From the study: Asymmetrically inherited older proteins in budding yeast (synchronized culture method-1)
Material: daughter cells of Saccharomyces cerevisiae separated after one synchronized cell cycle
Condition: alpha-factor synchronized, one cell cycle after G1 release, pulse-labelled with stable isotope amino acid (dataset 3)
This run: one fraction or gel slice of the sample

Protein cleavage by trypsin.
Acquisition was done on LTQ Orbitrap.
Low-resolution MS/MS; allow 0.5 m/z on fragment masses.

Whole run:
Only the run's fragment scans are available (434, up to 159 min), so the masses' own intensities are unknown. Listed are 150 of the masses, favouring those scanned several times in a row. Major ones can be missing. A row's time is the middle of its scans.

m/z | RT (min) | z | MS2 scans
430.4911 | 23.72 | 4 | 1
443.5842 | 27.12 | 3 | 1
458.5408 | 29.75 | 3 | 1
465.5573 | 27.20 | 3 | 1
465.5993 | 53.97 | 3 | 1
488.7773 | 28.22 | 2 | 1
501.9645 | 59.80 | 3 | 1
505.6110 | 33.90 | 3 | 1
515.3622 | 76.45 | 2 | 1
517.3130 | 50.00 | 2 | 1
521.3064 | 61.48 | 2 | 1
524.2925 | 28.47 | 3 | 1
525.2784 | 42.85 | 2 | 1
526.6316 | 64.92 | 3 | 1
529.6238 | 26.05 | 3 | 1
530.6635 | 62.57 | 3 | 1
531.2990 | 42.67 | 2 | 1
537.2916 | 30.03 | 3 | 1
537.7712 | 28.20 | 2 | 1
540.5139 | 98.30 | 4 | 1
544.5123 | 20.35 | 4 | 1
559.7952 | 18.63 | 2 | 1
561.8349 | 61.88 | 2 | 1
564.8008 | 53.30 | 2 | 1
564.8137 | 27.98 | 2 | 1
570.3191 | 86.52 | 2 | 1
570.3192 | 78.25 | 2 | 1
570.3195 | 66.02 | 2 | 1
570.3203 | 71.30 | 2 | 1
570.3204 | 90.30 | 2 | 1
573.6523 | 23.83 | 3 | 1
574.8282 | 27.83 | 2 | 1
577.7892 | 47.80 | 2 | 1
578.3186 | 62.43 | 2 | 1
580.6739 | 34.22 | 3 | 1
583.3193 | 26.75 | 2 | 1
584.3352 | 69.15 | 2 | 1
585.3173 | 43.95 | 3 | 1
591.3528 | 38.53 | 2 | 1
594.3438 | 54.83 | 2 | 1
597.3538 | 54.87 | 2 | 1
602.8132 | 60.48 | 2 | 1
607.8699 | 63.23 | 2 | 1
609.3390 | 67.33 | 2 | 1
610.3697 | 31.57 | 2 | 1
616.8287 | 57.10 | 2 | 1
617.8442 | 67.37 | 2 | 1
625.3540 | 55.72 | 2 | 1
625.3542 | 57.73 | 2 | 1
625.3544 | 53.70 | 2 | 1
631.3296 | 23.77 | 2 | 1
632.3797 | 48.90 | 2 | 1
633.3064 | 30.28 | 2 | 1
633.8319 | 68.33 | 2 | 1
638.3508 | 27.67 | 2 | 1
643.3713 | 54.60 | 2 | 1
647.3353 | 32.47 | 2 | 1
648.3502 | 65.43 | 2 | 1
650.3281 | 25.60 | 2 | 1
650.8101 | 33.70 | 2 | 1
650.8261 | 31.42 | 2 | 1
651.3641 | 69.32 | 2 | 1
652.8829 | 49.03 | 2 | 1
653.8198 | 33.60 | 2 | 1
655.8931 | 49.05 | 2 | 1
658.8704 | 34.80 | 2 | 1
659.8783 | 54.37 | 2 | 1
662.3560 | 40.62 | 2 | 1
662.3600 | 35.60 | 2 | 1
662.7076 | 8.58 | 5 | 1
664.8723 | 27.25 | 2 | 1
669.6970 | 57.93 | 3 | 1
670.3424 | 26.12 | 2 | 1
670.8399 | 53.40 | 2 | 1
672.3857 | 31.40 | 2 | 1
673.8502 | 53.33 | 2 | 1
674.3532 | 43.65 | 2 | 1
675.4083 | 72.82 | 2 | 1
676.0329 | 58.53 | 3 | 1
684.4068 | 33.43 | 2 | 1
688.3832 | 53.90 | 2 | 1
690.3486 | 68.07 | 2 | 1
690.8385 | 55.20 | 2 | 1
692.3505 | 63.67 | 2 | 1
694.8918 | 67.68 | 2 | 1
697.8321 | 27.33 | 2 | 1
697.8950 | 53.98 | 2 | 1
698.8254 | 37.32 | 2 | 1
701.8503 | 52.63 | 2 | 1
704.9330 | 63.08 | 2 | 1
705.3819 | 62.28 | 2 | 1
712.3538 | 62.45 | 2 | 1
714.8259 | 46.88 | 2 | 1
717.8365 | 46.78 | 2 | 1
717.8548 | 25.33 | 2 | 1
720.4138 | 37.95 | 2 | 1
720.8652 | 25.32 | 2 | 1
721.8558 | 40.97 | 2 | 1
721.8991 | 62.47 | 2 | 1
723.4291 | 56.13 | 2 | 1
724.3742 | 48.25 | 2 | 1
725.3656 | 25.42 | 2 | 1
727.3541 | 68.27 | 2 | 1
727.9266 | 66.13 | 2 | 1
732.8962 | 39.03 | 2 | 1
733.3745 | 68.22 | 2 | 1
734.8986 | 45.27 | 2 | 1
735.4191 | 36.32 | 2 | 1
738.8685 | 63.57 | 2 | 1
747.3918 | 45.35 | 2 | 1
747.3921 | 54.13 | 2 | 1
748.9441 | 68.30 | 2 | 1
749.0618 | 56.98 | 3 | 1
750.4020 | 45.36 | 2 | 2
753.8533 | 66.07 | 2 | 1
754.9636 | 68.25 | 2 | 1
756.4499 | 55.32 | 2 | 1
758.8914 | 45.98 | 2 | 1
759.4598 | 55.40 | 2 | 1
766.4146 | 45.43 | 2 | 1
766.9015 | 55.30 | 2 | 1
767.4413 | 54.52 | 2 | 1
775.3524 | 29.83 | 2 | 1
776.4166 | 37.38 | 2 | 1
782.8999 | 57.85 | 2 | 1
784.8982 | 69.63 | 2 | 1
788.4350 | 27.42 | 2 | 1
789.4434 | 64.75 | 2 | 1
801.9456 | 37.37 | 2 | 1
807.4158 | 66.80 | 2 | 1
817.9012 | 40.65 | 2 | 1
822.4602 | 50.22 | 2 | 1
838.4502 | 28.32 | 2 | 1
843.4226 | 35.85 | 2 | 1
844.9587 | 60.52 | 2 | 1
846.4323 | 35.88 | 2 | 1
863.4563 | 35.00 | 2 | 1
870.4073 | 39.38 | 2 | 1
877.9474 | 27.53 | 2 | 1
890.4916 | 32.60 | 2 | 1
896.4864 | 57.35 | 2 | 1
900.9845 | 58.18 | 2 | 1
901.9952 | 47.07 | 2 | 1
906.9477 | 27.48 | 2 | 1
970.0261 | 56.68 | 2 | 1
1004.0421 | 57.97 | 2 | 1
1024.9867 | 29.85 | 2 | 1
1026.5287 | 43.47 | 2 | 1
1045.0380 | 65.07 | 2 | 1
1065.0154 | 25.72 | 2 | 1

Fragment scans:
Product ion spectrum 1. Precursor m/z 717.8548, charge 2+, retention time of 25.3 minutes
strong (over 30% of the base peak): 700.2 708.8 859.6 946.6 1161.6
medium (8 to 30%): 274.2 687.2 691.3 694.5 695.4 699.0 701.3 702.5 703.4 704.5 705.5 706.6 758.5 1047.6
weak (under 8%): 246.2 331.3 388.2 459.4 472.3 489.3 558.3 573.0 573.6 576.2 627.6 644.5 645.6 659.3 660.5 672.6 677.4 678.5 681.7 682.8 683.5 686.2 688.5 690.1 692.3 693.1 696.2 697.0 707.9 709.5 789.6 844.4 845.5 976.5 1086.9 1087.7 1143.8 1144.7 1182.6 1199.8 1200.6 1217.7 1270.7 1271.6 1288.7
Candidate: C[+57.0215]LNTSTNANGAIAK
Conf.: confident, 99%
Source protein: Putative Xaa-Pro aminopeptidase FRA1 (FRA1, Q07825)
Marked peaks:
prec-H2O++	708.8
y9+	859.6
y12+	1161.6
y10+	946.6
y11+	1047.6
y8+	758.5
b2+	274.2
b3+	388.2
y7+	644.5
b12+	1217.7
b4+	489.3
b5-H2O+	558.3
a2+	246.2
b6-H2O+	659.3
b6+	677.4
b13+	1288.7
y5+	459.4
b13-NH3+	1271.6
y3+	331.3
b8-H2O+	844.4
b5+	576.2
b13-H2O+	1270.7
b4-NH3+	472.3
b9+	976.5

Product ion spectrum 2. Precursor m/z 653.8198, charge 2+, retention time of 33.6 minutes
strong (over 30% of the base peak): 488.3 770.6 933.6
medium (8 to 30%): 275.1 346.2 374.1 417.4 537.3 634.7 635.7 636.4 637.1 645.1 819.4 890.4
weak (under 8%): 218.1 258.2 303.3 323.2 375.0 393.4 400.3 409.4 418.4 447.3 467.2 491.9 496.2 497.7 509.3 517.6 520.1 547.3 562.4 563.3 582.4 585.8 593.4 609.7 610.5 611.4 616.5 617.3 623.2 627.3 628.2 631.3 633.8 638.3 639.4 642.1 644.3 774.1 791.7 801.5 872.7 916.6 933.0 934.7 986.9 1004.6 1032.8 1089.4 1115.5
Candidate: C[+57.0215]GGVYLYANQR[+6.0201]
Conf.: tentative, 40%
Other candidates: another sequence or form - tentative, 60%
Source protein: Glutamine-dependent NAD(+) synthetase (QNS1, P38795), if the peptide is right
Marked peaks:
y7+	933.6
y6+	770.6
prec-H2O++	645.1
b4+	374.1
b5+	537.3
b3+	275.1
a4+	346.2
y7+ M+1	934.7
y5-H2O+	639.4
y8+	1032.8
a5+	509.3
y7-NH3+	916.6
b2+	218.1
b4+ M+1	375.0

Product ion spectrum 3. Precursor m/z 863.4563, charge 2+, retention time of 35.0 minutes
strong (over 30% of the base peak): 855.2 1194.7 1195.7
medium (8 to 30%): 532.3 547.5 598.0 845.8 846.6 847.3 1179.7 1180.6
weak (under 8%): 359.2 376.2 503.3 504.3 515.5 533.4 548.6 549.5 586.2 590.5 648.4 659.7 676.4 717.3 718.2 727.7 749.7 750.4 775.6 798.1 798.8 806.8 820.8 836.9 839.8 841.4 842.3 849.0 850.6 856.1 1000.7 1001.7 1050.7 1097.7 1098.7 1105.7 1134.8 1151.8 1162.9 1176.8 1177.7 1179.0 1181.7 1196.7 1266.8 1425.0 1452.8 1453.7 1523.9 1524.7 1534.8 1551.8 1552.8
Candidate: NNFRPPPQVESSVVR
Conf.: confident, 99%
Source protein: Dimethyladenosine transferase (DIM1, P41819)
Marked peaks:
y11+	1194.7
y11+ M+1	1195.7
b4+	532.3
y5+	547.5
y11++	598.0
b10+	1179.7
b10+ M+1	1180.6
b14+	1551.8
y13++	749.7
y10+	1097.7
b14+ M+1	1552.8
b3+	376.2
a4+	504.3
y6+	676.4
y9+	1000.7
b4+ M+1	533.4
y11-NH3+	1177.7
y9+ M+1	1001.7
b3-NH3+	359.2
b14-NH3+	1534.8
a14+	1523.9
y10++	549.5
b13+	1452.8
b9+	1050.7
y5+ M+1	548.6
y10+ M+1	1098.7
b13+ M+1	1453.7

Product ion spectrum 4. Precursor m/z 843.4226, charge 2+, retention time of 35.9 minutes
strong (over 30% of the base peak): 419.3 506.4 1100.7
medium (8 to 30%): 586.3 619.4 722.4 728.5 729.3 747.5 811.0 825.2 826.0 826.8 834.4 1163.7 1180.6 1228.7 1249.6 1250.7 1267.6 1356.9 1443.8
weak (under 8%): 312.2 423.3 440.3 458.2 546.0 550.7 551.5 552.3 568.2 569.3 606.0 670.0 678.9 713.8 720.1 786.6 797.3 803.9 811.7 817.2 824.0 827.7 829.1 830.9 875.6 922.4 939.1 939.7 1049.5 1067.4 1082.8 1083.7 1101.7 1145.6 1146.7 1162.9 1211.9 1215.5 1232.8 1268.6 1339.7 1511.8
Candidate: NQSQQPQQQLSPFR
Conf.: confident, 99%
Source protein: Protein SSD1 (SSD1, P24276)
Marked peaks:
y9+	1100.7
y4+	506.4
y3+	419.3
b11+	1267.6
y10+	1228.7
b10+	1180.6
y12+	1443.8
b5+	586.3
y12++	722.4
b11-NH3+	1250.7
b10-NH3+	1163.7
y6+	747.5
y5+	619.4
b11-H2O+	1249.6
prec-H2O++	834.4
y11+	1356.9
b5-NH3+	569.3
y7+	875.6
y9+ M+1	1101.7
b9+	1067.4
y9-NH3+	1083.7
b8-NH3+	922.4
b4-H2O+	440.3
y13++	786.6
b5-H2O+	568.2
b4+	458.2
y11-NH3+	1339.7
b3-H2O+	312.2
b13+	1511.8
y11++	678.9
b9-H2O+	1049.5
b11+ M+1	1268.6

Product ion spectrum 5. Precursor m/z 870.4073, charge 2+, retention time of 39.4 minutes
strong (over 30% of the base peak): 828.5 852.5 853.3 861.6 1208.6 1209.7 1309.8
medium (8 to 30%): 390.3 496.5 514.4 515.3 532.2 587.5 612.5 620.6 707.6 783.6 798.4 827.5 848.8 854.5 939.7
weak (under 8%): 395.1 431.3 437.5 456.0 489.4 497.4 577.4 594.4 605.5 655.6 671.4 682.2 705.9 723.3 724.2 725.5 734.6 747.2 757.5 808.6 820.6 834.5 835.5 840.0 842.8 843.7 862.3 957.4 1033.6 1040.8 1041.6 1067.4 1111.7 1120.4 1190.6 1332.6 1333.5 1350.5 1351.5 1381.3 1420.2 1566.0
Candidate: NASSATPATMTSMVSQR
Conf.: confident, 99%
Source protein: Threonine--tRNA ligase, mitochondrial (MST1, P07236)
Marked peaks:
y11+	1208.6
y12+	1309.8
prec-H2O++	861.6
y11+ M+1	1209.7
y3+	390.3
b6-H2O+	514.4
y6+	707.6
y8+	939.7
y5+	620.6
b7-NH3+	612.5
b6+	532.2
b9-H2O+	783.6
y9+	1040.8
y7+	808.6
y12++	655.6
y14++	734.6
y4+	489.4
b16+	1566.0
b5+	431.3
b11+	1033.6
y11-H2O+	1190.6
y10+	1111.7

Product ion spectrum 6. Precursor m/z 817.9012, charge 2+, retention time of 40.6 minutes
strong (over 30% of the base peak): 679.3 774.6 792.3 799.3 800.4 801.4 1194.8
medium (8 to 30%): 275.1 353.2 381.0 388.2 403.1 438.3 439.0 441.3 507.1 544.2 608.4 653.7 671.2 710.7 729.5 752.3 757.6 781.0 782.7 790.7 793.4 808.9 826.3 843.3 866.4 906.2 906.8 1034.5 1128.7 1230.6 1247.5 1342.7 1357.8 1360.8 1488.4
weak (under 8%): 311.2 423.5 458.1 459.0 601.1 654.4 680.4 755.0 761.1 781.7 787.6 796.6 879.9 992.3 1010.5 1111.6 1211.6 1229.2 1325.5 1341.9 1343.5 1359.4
Candidate: NYYC[+57.0215]QNPSTLIQK[+6.0201]
Conf.: confident, 99%
Source protein: Cyclin CCL1 (CCL1, P37366)
Marked peaks:
y7+	792.3
y11++	679.3
y10+	1194.8
y11+	1357.8
b3+	441.3
y9+	1034.5
prec-H2O++	808.9
b6+	843.3
y5+	608.4
b6-NH3+	826.3
b9+	1128.7
y7+ M+1	793.4
b5+	729.5
y12++	761.1
b4+	601.1
b9-NH3+	1111.6
b8-NH3+	1010.5

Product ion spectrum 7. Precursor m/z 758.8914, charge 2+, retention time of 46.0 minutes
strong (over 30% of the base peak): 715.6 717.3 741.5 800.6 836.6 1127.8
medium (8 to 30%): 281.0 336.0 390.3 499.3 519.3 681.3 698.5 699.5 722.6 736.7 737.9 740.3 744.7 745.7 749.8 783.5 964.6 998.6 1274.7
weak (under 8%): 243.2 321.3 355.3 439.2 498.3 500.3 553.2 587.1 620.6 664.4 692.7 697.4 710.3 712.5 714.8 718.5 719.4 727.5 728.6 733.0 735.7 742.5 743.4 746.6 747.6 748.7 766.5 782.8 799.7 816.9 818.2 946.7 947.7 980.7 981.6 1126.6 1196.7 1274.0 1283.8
Candidate: NQFYQLPTPTSSK[+6.0201]
Conf.: tentative, 50%
Other candidates: another sequence or form - tentative, 50%
Source protein: Pheromone alpha factor receptor (STE2, D6VTK4), if the peptide is right
Marked peaks:
y10+	1127.8
y8+	836.6
y11+	1274.7
b5+	681.3
prec-H2O++	749.8
b3+	390.3
y9+	964.6
b4+	553.2
y9-NH3+	947.7
b5-NH3+	664.4
b2+	243.2
a6+	766.5

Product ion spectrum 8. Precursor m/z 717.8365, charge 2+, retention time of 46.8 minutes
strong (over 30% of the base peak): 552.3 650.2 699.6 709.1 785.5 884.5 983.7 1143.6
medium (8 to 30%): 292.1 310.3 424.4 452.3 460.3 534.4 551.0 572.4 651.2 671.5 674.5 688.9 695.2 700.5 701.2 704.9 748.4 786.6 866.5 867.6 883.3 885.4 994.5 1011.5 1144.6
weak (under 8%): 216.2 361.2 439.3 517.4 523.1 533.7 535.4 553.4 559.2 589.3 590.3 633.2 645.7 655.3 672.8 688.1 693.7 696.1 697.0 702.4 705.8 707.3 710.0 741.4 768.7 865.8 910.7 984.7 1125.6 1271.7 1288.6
Candidate: C[+57.0215]MC[+57.0215]VVNLQNYK[+6.0201]
Conf.: confident, 99%
Source protein: Large ribosomal subunit protein mL67 (MHR1, Q06630)
Marked peaks:
prec-H2O++	709.1
y6+	785.5
y7+	884.5
y9+	1143.6
y8+	983.7
b5+	650.2
b3+	452.3
b4+	551.0
y5+	671.5
y7+ M+1	885.4
y9+ M+1	1144.6
y6+ M+1	786.6
b2+	292.1
y9++	572.4
b5+ M+1	651.2
a4+	523.1
y9-H2O+	1125.6
y8+ M+1	984.7

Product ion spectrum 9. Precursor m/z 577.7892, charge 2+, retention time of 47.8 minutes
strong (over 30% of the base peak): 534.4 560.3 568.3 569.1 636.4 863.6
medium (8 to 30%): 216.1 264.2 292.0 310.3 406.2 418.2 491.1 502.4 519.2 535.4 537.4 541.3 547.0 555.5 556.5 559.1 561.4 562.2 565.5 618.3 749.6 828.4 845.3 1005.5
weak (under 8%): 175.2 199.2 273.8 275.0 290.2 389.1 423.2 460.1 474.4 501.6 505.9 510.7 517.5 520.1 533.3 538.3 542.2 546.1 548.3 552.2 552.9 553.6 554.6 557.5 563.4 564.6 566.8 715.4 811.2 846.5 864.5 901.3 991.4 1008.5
Candidate: C[+57.0215]MNIVNIYK
Conf.: confident, 99%
Source protein: Carbamoyl phosphate synthase arginine-specific large chain (CPA2, P03965)
Marked peaks:
prec-H2O++	569.1
y7+	863.6
y5+	636.4
y4+	537.4
y6+	749.6
b4+	519.2
b7-NH3+	828.4
b3+	406.2
b2+	292.0
y2+	310.3
b4-NH3+	502.4
b7+	845.3
b5+	618.3
a2+	264.2
y3+	423.2
b8-NH3+	991.4
b8+	1008.5
b3-NH3+	389.1
b4+ M+1	520.1
y7+ M+1	864.5
b6-NH3+	715.4
y4+ M+1	538.3

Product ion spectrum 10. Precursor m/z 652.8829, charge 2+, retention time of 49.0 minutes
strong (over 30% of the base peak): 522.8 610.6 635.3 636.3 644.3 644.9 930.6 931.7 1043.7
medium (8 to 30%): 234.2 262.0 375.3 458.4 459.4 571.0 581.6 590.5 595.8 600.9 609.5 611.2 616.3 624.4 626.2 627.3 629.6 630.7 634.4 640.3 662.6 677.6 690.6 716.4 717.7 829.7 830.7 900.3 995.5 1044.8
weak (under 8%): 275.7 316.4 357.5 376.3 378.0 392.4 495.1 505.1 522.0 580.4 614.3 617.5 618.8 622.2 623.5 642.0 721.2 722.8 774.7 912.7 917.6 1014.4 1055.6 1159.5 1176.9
Candidate: NFITIQEALKK
Conf.: confident, 99%
Source protein: Cysteine--tRNA ligase (YNL247W, P53852)
Marked peaks:
y8+	930.6
y9++	522.8
prec-H2O++	644.3
y8+ M+1	931.7
y9+	1043.7
y9+ M+1	1044.8
y7+	829.7
b3+	375.3
a2+	234.2
y7+ M+1	830.7
y6+	716.4
b2+	262.0
b4-H2O+	458.4
b8+	917.6
y8-H2O+	912.7
b3+ M+1	376.3

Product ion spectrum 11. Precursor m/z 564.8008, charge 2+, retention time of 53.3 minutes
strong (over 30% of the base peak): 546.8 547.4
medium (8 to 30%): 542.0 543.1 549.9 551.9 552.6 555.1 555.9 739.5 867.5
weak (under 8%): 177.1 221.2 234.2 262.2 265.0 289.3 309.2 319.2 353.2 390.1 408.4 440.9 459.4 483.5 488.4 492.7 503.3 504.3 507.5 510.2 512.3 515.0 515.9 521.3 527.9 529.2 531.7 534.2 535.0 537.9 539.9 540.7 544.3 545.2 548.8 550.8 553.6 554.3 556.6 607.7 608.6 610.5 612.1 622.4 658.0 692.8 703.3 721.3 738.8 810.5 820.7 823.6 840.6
Candidate: NFGAMTVLGGR[+6.0201]
Conf.: confident, 99%
Source protein: Zinc-regulated GTPase metalloprotein activator 1 (ZNG1, P53729)
Marked peaks:
y9+	867.5
prec-H2O++	555.9
y7+	739.5
y6+	608.6
b5+	521.3
y4+	408.4
b3+	319.2
y5+	507.5
b5-NH3+	504.3
a2+	234.2
b2+	262.2
b6+	622.4
b5-H2O+	503.3
y2-NH3+	221.2

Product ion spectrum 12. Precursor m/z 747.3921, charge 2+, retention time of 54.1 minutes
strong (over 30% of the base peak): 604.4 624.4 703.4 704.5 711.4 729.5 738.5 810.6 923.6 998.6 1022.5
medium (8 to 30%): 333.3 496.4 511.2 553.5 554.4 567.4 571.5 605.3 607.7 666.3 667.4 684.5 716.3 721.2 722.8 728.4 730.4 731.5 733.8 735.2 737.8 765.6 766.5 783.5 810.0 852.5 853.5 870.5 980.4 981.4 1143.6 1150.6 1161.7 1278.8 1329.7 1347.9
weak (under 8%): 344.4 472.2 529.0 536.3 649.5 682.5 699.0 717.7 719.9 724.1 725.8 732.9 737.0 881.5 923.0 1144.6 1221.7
Candidate: NTGAQVIVSGAYWK
Conf.: confident, 99%
Source protein: Catabolic L-serine/threonine dehydratase (CHA1, P25379)
Marked peaks:
y6+	711.4
y8+	923.6
y5+	624.4
y7+	810.6
y9+	1022.5
prec-H2O++	738.5
b11+	998.6
b8-NH3+	766.5
y10+	1150.6
b8-H2O+	765.6
y3+	496.4
b7-H2O+	666.3
b6-H2O+	553.5
y12+	1278.8
b9+	870.5
b9-H2O+	852.5
b6+	571.5
b12+	1161.7
b13+	1347.9
y2+	333.3
y4+	567.4
b12-H2O+	1143.6
b8+	783.5
b7+	684.5
b13-H2O+	1329.7
b4+	344.4
y11+	1221.7
b5+	472.2

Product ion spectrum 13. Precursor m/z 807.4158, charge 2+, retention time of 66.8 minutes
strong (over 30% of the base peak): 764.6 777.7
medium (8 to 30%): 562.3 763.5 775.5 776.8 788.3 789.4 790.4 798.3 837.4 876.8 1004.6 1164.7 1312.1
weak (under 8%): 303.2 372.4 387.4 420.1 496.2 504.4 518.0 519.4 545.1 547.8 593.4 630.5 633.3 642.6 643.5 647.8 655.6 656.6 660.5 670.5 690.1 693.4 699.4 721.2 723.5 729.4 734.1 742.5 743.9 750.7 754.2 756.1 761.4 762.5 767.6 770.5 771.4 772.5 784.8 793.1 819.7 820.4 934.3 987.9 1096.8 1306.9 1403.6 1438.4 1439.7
Candidate: NGMFC[+57.0215]QVPSSLIVR[+6.0201]
Conf.: confident, 99%
Source protein: Exosome complex component RRP4 (RRP4, P38792)
Marked peaks:
y7+	777.7
b7+	837.4
y10+	1164.7
y11+	1312.1
prec-H2O++	798.3
y9+	1004.6
y8+	876.8
b7-NH3+	820.4
b3+	303.2

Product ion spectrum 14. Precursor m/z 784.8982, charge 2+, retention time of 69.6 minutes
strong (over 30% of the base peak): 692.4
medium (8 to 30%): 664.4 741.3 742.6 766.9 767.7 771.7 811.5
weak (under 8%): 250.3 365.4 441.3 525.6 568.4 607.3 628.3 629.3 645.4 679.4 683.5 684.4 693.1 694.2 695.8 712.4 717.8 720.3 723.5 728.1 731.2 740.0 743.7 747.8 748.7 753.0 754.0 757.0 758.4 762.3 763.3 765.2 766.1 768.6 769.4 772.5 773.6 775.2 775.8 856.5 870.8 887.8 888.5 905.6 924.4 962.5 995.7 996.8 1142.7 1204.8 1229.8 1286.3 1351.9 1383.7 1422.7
Candidate: NAPGSFALFGGNAFAK
Conf.: confident, 99%
Source protein: Mitochondrial GTP/GDP carrier protein 1 (GGC1, P38988)
Marked peaks:
y14++	692.4
y8+	811.5
y7+	664.4
b8-NH3+	741.3
y9+	924.4
y10+	995.7
b8+	758.4
y14+	1383.7
b9+	905.6
y14-H2O++	683.5
b9-NH3+	888.5
b7-NH3+	628.3
y6+	607.3
b14+	1351.9
b13+	1204.8
b10+	962.5
y11+	1142.7
y15++	728.1
b7-NH3+ M+1	629.3
y10+ M+1	996.8

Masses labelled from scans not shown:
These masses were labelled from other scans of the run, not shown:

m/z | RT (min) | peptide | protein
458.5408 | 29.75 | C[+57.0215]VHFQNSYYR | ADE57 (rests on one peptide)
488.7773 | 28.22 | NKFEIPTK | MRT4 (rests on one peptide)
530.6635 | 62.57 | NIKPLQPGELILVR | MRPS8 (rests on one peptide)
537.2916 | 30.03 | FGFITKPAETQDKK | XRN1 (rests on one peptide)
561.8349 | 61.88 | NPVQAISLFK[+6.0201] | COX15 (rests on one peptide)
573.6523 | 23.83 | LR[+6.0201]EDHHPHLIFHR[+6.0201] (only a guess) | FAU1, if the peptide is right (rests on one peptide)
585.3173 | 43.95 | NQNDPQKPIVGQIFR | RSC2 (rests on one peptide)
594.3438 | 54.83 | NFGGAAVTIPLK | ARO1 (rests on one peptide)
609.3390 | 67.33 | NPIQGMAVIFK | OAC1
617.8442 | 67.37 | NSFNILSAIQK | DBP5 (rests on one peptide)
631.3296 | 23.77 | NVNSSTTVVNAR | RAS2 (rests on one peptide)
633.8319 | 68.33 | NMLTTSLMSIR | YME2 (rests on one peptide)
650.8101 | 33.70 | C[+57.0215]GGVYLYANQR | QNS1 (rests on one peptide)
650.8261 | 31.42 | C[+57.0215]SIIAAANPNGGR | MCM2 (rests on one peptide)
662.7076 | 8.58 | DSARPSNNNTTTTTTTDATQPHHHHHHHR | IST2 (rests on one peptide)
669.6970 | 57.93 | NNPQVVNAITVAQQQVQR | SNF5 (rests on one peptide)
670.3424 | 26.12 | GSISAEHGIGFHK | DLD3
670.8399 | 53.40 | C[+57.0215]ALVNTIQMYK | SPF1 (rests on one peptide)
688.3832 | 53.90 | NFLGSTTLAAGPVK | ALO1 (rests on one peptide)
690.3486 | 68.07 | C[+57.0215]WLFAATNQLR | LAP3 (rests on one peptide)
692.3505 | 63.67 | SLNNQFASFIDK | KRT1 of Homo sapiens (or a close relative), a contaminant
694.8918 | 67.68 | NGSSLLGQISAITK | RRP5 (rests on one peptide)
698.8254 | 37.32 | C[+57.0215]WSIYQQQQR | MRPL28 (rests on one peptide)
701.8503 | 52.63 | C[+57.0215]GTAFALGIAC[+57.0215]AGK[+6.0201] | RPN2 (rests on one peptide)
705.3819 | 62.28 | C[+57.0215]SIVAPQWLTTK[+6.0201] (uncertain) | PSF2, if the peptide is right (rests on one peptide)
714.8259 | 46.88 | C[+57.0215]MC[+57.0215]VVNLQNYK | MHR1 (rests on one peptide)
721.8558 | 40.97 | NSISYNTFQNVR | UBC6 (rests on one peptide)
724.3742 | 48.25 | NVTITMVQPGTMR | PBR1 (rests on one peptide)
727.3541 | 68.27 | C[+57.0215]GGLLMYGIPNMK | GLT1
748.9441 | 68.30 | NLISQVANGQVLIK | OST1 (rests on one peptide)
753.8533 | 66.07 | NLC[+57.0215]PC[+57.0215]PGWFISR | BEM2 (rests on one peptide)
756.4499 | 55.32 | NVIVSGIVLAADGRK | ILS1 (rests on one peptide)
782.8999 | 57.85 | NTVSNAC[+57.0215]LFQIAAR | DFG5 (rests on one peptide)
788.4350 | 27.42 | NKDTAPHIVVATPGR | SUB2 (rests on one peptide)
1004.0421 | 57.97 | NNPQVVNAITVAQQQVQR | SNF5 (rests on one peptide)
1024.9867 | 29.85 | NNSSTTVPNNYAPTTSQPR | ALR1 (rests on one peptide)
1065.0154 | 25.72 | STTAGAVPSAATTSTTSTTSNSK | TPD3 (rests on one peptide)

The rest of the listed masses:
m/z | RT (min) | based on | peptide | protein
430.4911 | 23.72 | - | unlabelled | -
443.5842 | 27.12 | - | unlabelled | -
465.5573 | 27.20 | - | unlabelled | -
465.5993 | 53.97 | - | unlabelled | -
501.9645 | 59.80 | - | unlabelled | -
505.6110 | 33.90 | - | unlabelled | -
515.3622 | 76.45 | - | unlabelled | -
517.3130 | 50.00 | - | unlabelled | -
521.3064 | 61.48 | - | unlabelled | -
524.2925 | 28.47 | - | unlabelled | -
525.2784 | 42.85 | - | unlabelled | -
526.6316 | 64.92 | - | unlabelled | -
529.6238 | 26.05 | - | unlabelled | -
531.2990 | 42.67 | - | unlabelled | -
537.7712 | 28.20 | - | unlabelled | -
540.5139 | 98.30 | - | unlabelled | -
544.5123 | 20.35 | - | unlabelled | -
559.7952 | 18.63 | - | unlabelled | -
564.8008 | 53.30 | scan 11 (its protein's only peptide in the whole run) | NFGAMTVLGGR[+6.0201] | ZNG1 (rests on one peptide)
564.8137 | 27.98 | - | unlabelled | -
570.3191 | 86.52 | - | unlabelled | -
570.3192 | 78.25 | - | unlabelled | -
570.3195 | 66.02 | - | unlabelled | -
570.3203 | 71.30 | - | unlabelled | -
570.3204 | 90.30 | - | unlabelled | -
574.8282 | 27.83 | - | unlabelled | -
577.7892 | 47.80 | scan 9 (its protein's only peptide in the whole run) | C[+57.0215]MNIVNIYK | CPA2 (rests on one peptide)
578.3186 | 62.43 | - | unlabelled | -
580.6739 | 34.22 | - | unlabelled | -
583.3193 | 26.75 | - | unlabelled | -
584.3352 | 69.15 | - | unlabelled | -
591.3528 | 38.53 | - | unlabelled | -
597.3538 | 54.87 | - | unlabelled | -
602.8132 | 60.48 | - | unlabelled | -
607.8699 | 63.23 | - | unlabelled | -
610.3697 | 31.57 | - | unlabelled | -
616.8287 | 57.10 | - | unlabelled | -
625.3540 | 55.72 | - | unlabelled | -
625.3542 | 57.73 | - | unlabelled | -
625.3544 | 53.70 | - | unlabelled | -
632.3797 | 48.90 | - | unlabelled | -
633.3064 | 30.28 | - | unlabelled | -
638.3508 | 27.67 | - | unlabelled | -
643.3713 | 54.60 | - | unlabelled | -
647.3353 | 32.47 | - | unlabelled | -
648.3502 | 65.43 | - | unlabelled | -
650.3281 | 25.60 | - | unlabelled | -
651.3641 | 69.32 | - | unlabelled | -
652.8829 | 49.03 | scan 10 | NFITIQEALKK | YNL247W
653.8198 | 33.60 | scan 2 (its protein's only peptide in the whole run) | C[+57.0215]GGVYLYANQR[+6.0201] (only a guess) | QNS1, if the peptide is right (rests on one peptide)
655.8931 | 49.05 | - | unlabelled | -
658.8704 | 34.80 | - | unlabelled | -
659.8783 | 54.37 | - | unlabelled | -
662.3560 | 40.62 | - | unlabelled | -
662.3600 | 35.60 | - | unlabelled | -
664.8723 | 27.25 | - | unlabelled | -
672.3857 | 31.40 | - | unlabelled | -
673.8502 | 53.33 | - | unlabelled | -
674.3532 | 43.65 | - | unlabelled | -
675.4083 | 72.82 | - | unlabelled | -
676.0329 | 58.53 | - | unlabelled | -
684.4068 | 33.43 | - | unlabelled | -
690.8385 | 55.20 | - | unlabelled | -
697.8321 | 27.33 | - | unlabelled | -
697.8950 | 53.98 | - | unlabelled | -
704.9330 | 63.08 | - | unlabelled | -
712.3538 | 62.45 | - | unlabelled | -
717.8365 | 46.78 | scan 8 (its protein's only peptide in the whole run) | C[+57.0215]MC[+57.0215]VVNLQNYK[+6.0201] | MHR1 (rests on one peptide)
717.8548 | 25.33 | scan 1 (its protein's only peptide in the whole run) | C[+57.0215]LNTSTNANGAIAK | FRA1 (rests on one peptide)
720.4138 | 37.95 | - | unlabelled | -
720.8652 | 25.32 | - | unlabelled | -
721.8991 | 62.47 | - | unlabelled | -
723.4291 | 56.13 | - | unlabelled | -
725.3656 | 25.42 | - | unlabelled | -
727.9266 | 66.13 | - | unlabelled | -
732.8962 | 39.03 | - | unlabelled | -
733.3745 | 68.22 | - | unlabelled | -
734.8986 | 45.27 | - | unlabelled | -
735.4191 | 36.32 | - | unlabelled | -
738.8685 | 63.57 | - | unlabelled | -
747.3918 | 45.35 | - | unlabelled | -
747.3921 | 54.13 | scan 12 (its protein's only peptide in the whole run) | NTGAQVIVSGAYWK | CHA1 (rests on one peptide)
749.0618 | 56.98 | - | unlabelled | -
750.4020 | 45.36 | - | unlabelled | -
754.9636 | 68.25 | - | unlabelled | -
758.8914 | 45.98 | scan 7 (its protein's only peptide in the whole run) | NQFYQLPTPTSSK[+6.0201] (uncertain) | STE2, if the peptide is right (rests on one peptide)
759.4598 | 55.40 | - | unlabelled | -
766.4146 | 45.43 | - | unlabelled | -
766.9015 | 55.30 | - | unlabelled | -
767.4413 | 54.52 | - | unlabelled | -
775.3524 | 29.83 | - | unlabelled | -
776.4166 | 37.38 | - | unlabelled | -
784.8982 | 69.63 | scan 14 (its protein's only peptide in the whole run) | NAPGSFALFGGNAFAK | GGC1 (rests on one peptide)
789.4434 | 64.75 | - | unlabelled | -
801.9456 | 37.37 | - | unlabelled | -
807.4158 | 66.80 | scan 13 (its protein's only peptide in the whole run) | NGMFC[+57.0215]QVPSSLIVR[+6.0201] | RRP4 (rests on one peptide)
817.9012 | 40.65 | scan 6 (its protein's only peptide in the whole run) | NYYC[+57.0215]QNPSTLIQK[+6.0201] | CCL1 (rests on one peptide)
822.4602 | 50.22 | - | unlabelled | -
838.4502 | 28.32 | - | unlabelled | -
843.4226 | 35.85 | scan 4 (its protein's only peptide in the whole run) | NQSQQPQQQLSPFR | SSD1 (rests on one peptide)
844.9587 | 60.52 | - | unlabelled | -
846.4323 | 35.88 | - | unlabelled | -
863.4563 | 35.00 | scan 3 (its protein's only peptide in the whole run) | NNFRPPPQVESSVVR | DIM1 (rests on one peptide)
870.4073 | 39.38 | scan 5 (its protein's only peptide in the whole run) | NASSATPATMTSMVSQR | MST1 (rests on one peptide)
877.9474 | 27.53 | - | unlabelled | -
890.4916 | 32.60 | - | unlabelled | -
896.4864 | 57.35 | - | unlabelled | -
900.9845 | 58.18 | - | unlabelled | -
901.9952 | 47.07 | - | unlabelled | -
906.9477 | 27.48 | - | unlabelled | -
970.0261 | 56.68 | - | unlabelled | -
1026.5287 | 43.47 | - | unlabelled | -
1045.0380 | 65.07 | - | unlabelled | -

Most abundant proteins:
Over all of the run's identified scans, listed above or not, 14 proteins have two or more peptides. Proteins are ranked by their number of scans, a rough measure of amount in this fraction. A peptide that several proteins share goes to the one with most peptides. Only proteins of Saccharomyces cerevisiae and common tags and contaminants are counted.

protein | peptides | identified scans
Glyceraldehyde-3-phosphate dehydrogenase 3 (TDH3, P00359) (or a close relative) | 2 | 7
Pyruvate kinase 1 (CDC19, P00549) | 5 | 6
Fatty acid synthase subunit beta (FAS1, P07149) | 3 | 4
Phosphoglycerate kinase (PGK1, P00560) | 3 | 4
Nucleoporin NUP2 (NUP2, P32499) | 3 | 3
Pyruvate decarboxylase isozyme 1 (PDC1, P06169) | 3 | 3
Endoplasmic reticulum chaperone BiP (KAR2, P16474) | 2 | 3
Cysteine--tRNA ligase (YNL247W, P53852) | 2 | 2
Fructose-bisphosphate aldolase (FBA1, P14540) | 2 | 2
Mitochondrial oxaloacetate transport protein (OAC1, P32332) | 2 | 2
D-2-hydroxyglutarate--pyruvate transhydrogenase DLD3 (DLD3, P39976) | 2 | 2
Glutamate synthase [NADH] (GLT1, Q12680) | 2 | 2
Invertase 2 (SUC2, P00724) | 2 | 2
Keratin, type II cytoskeletal 1 (KRT1, P04264, Homo sapiens), a common contaminant | 2 | 2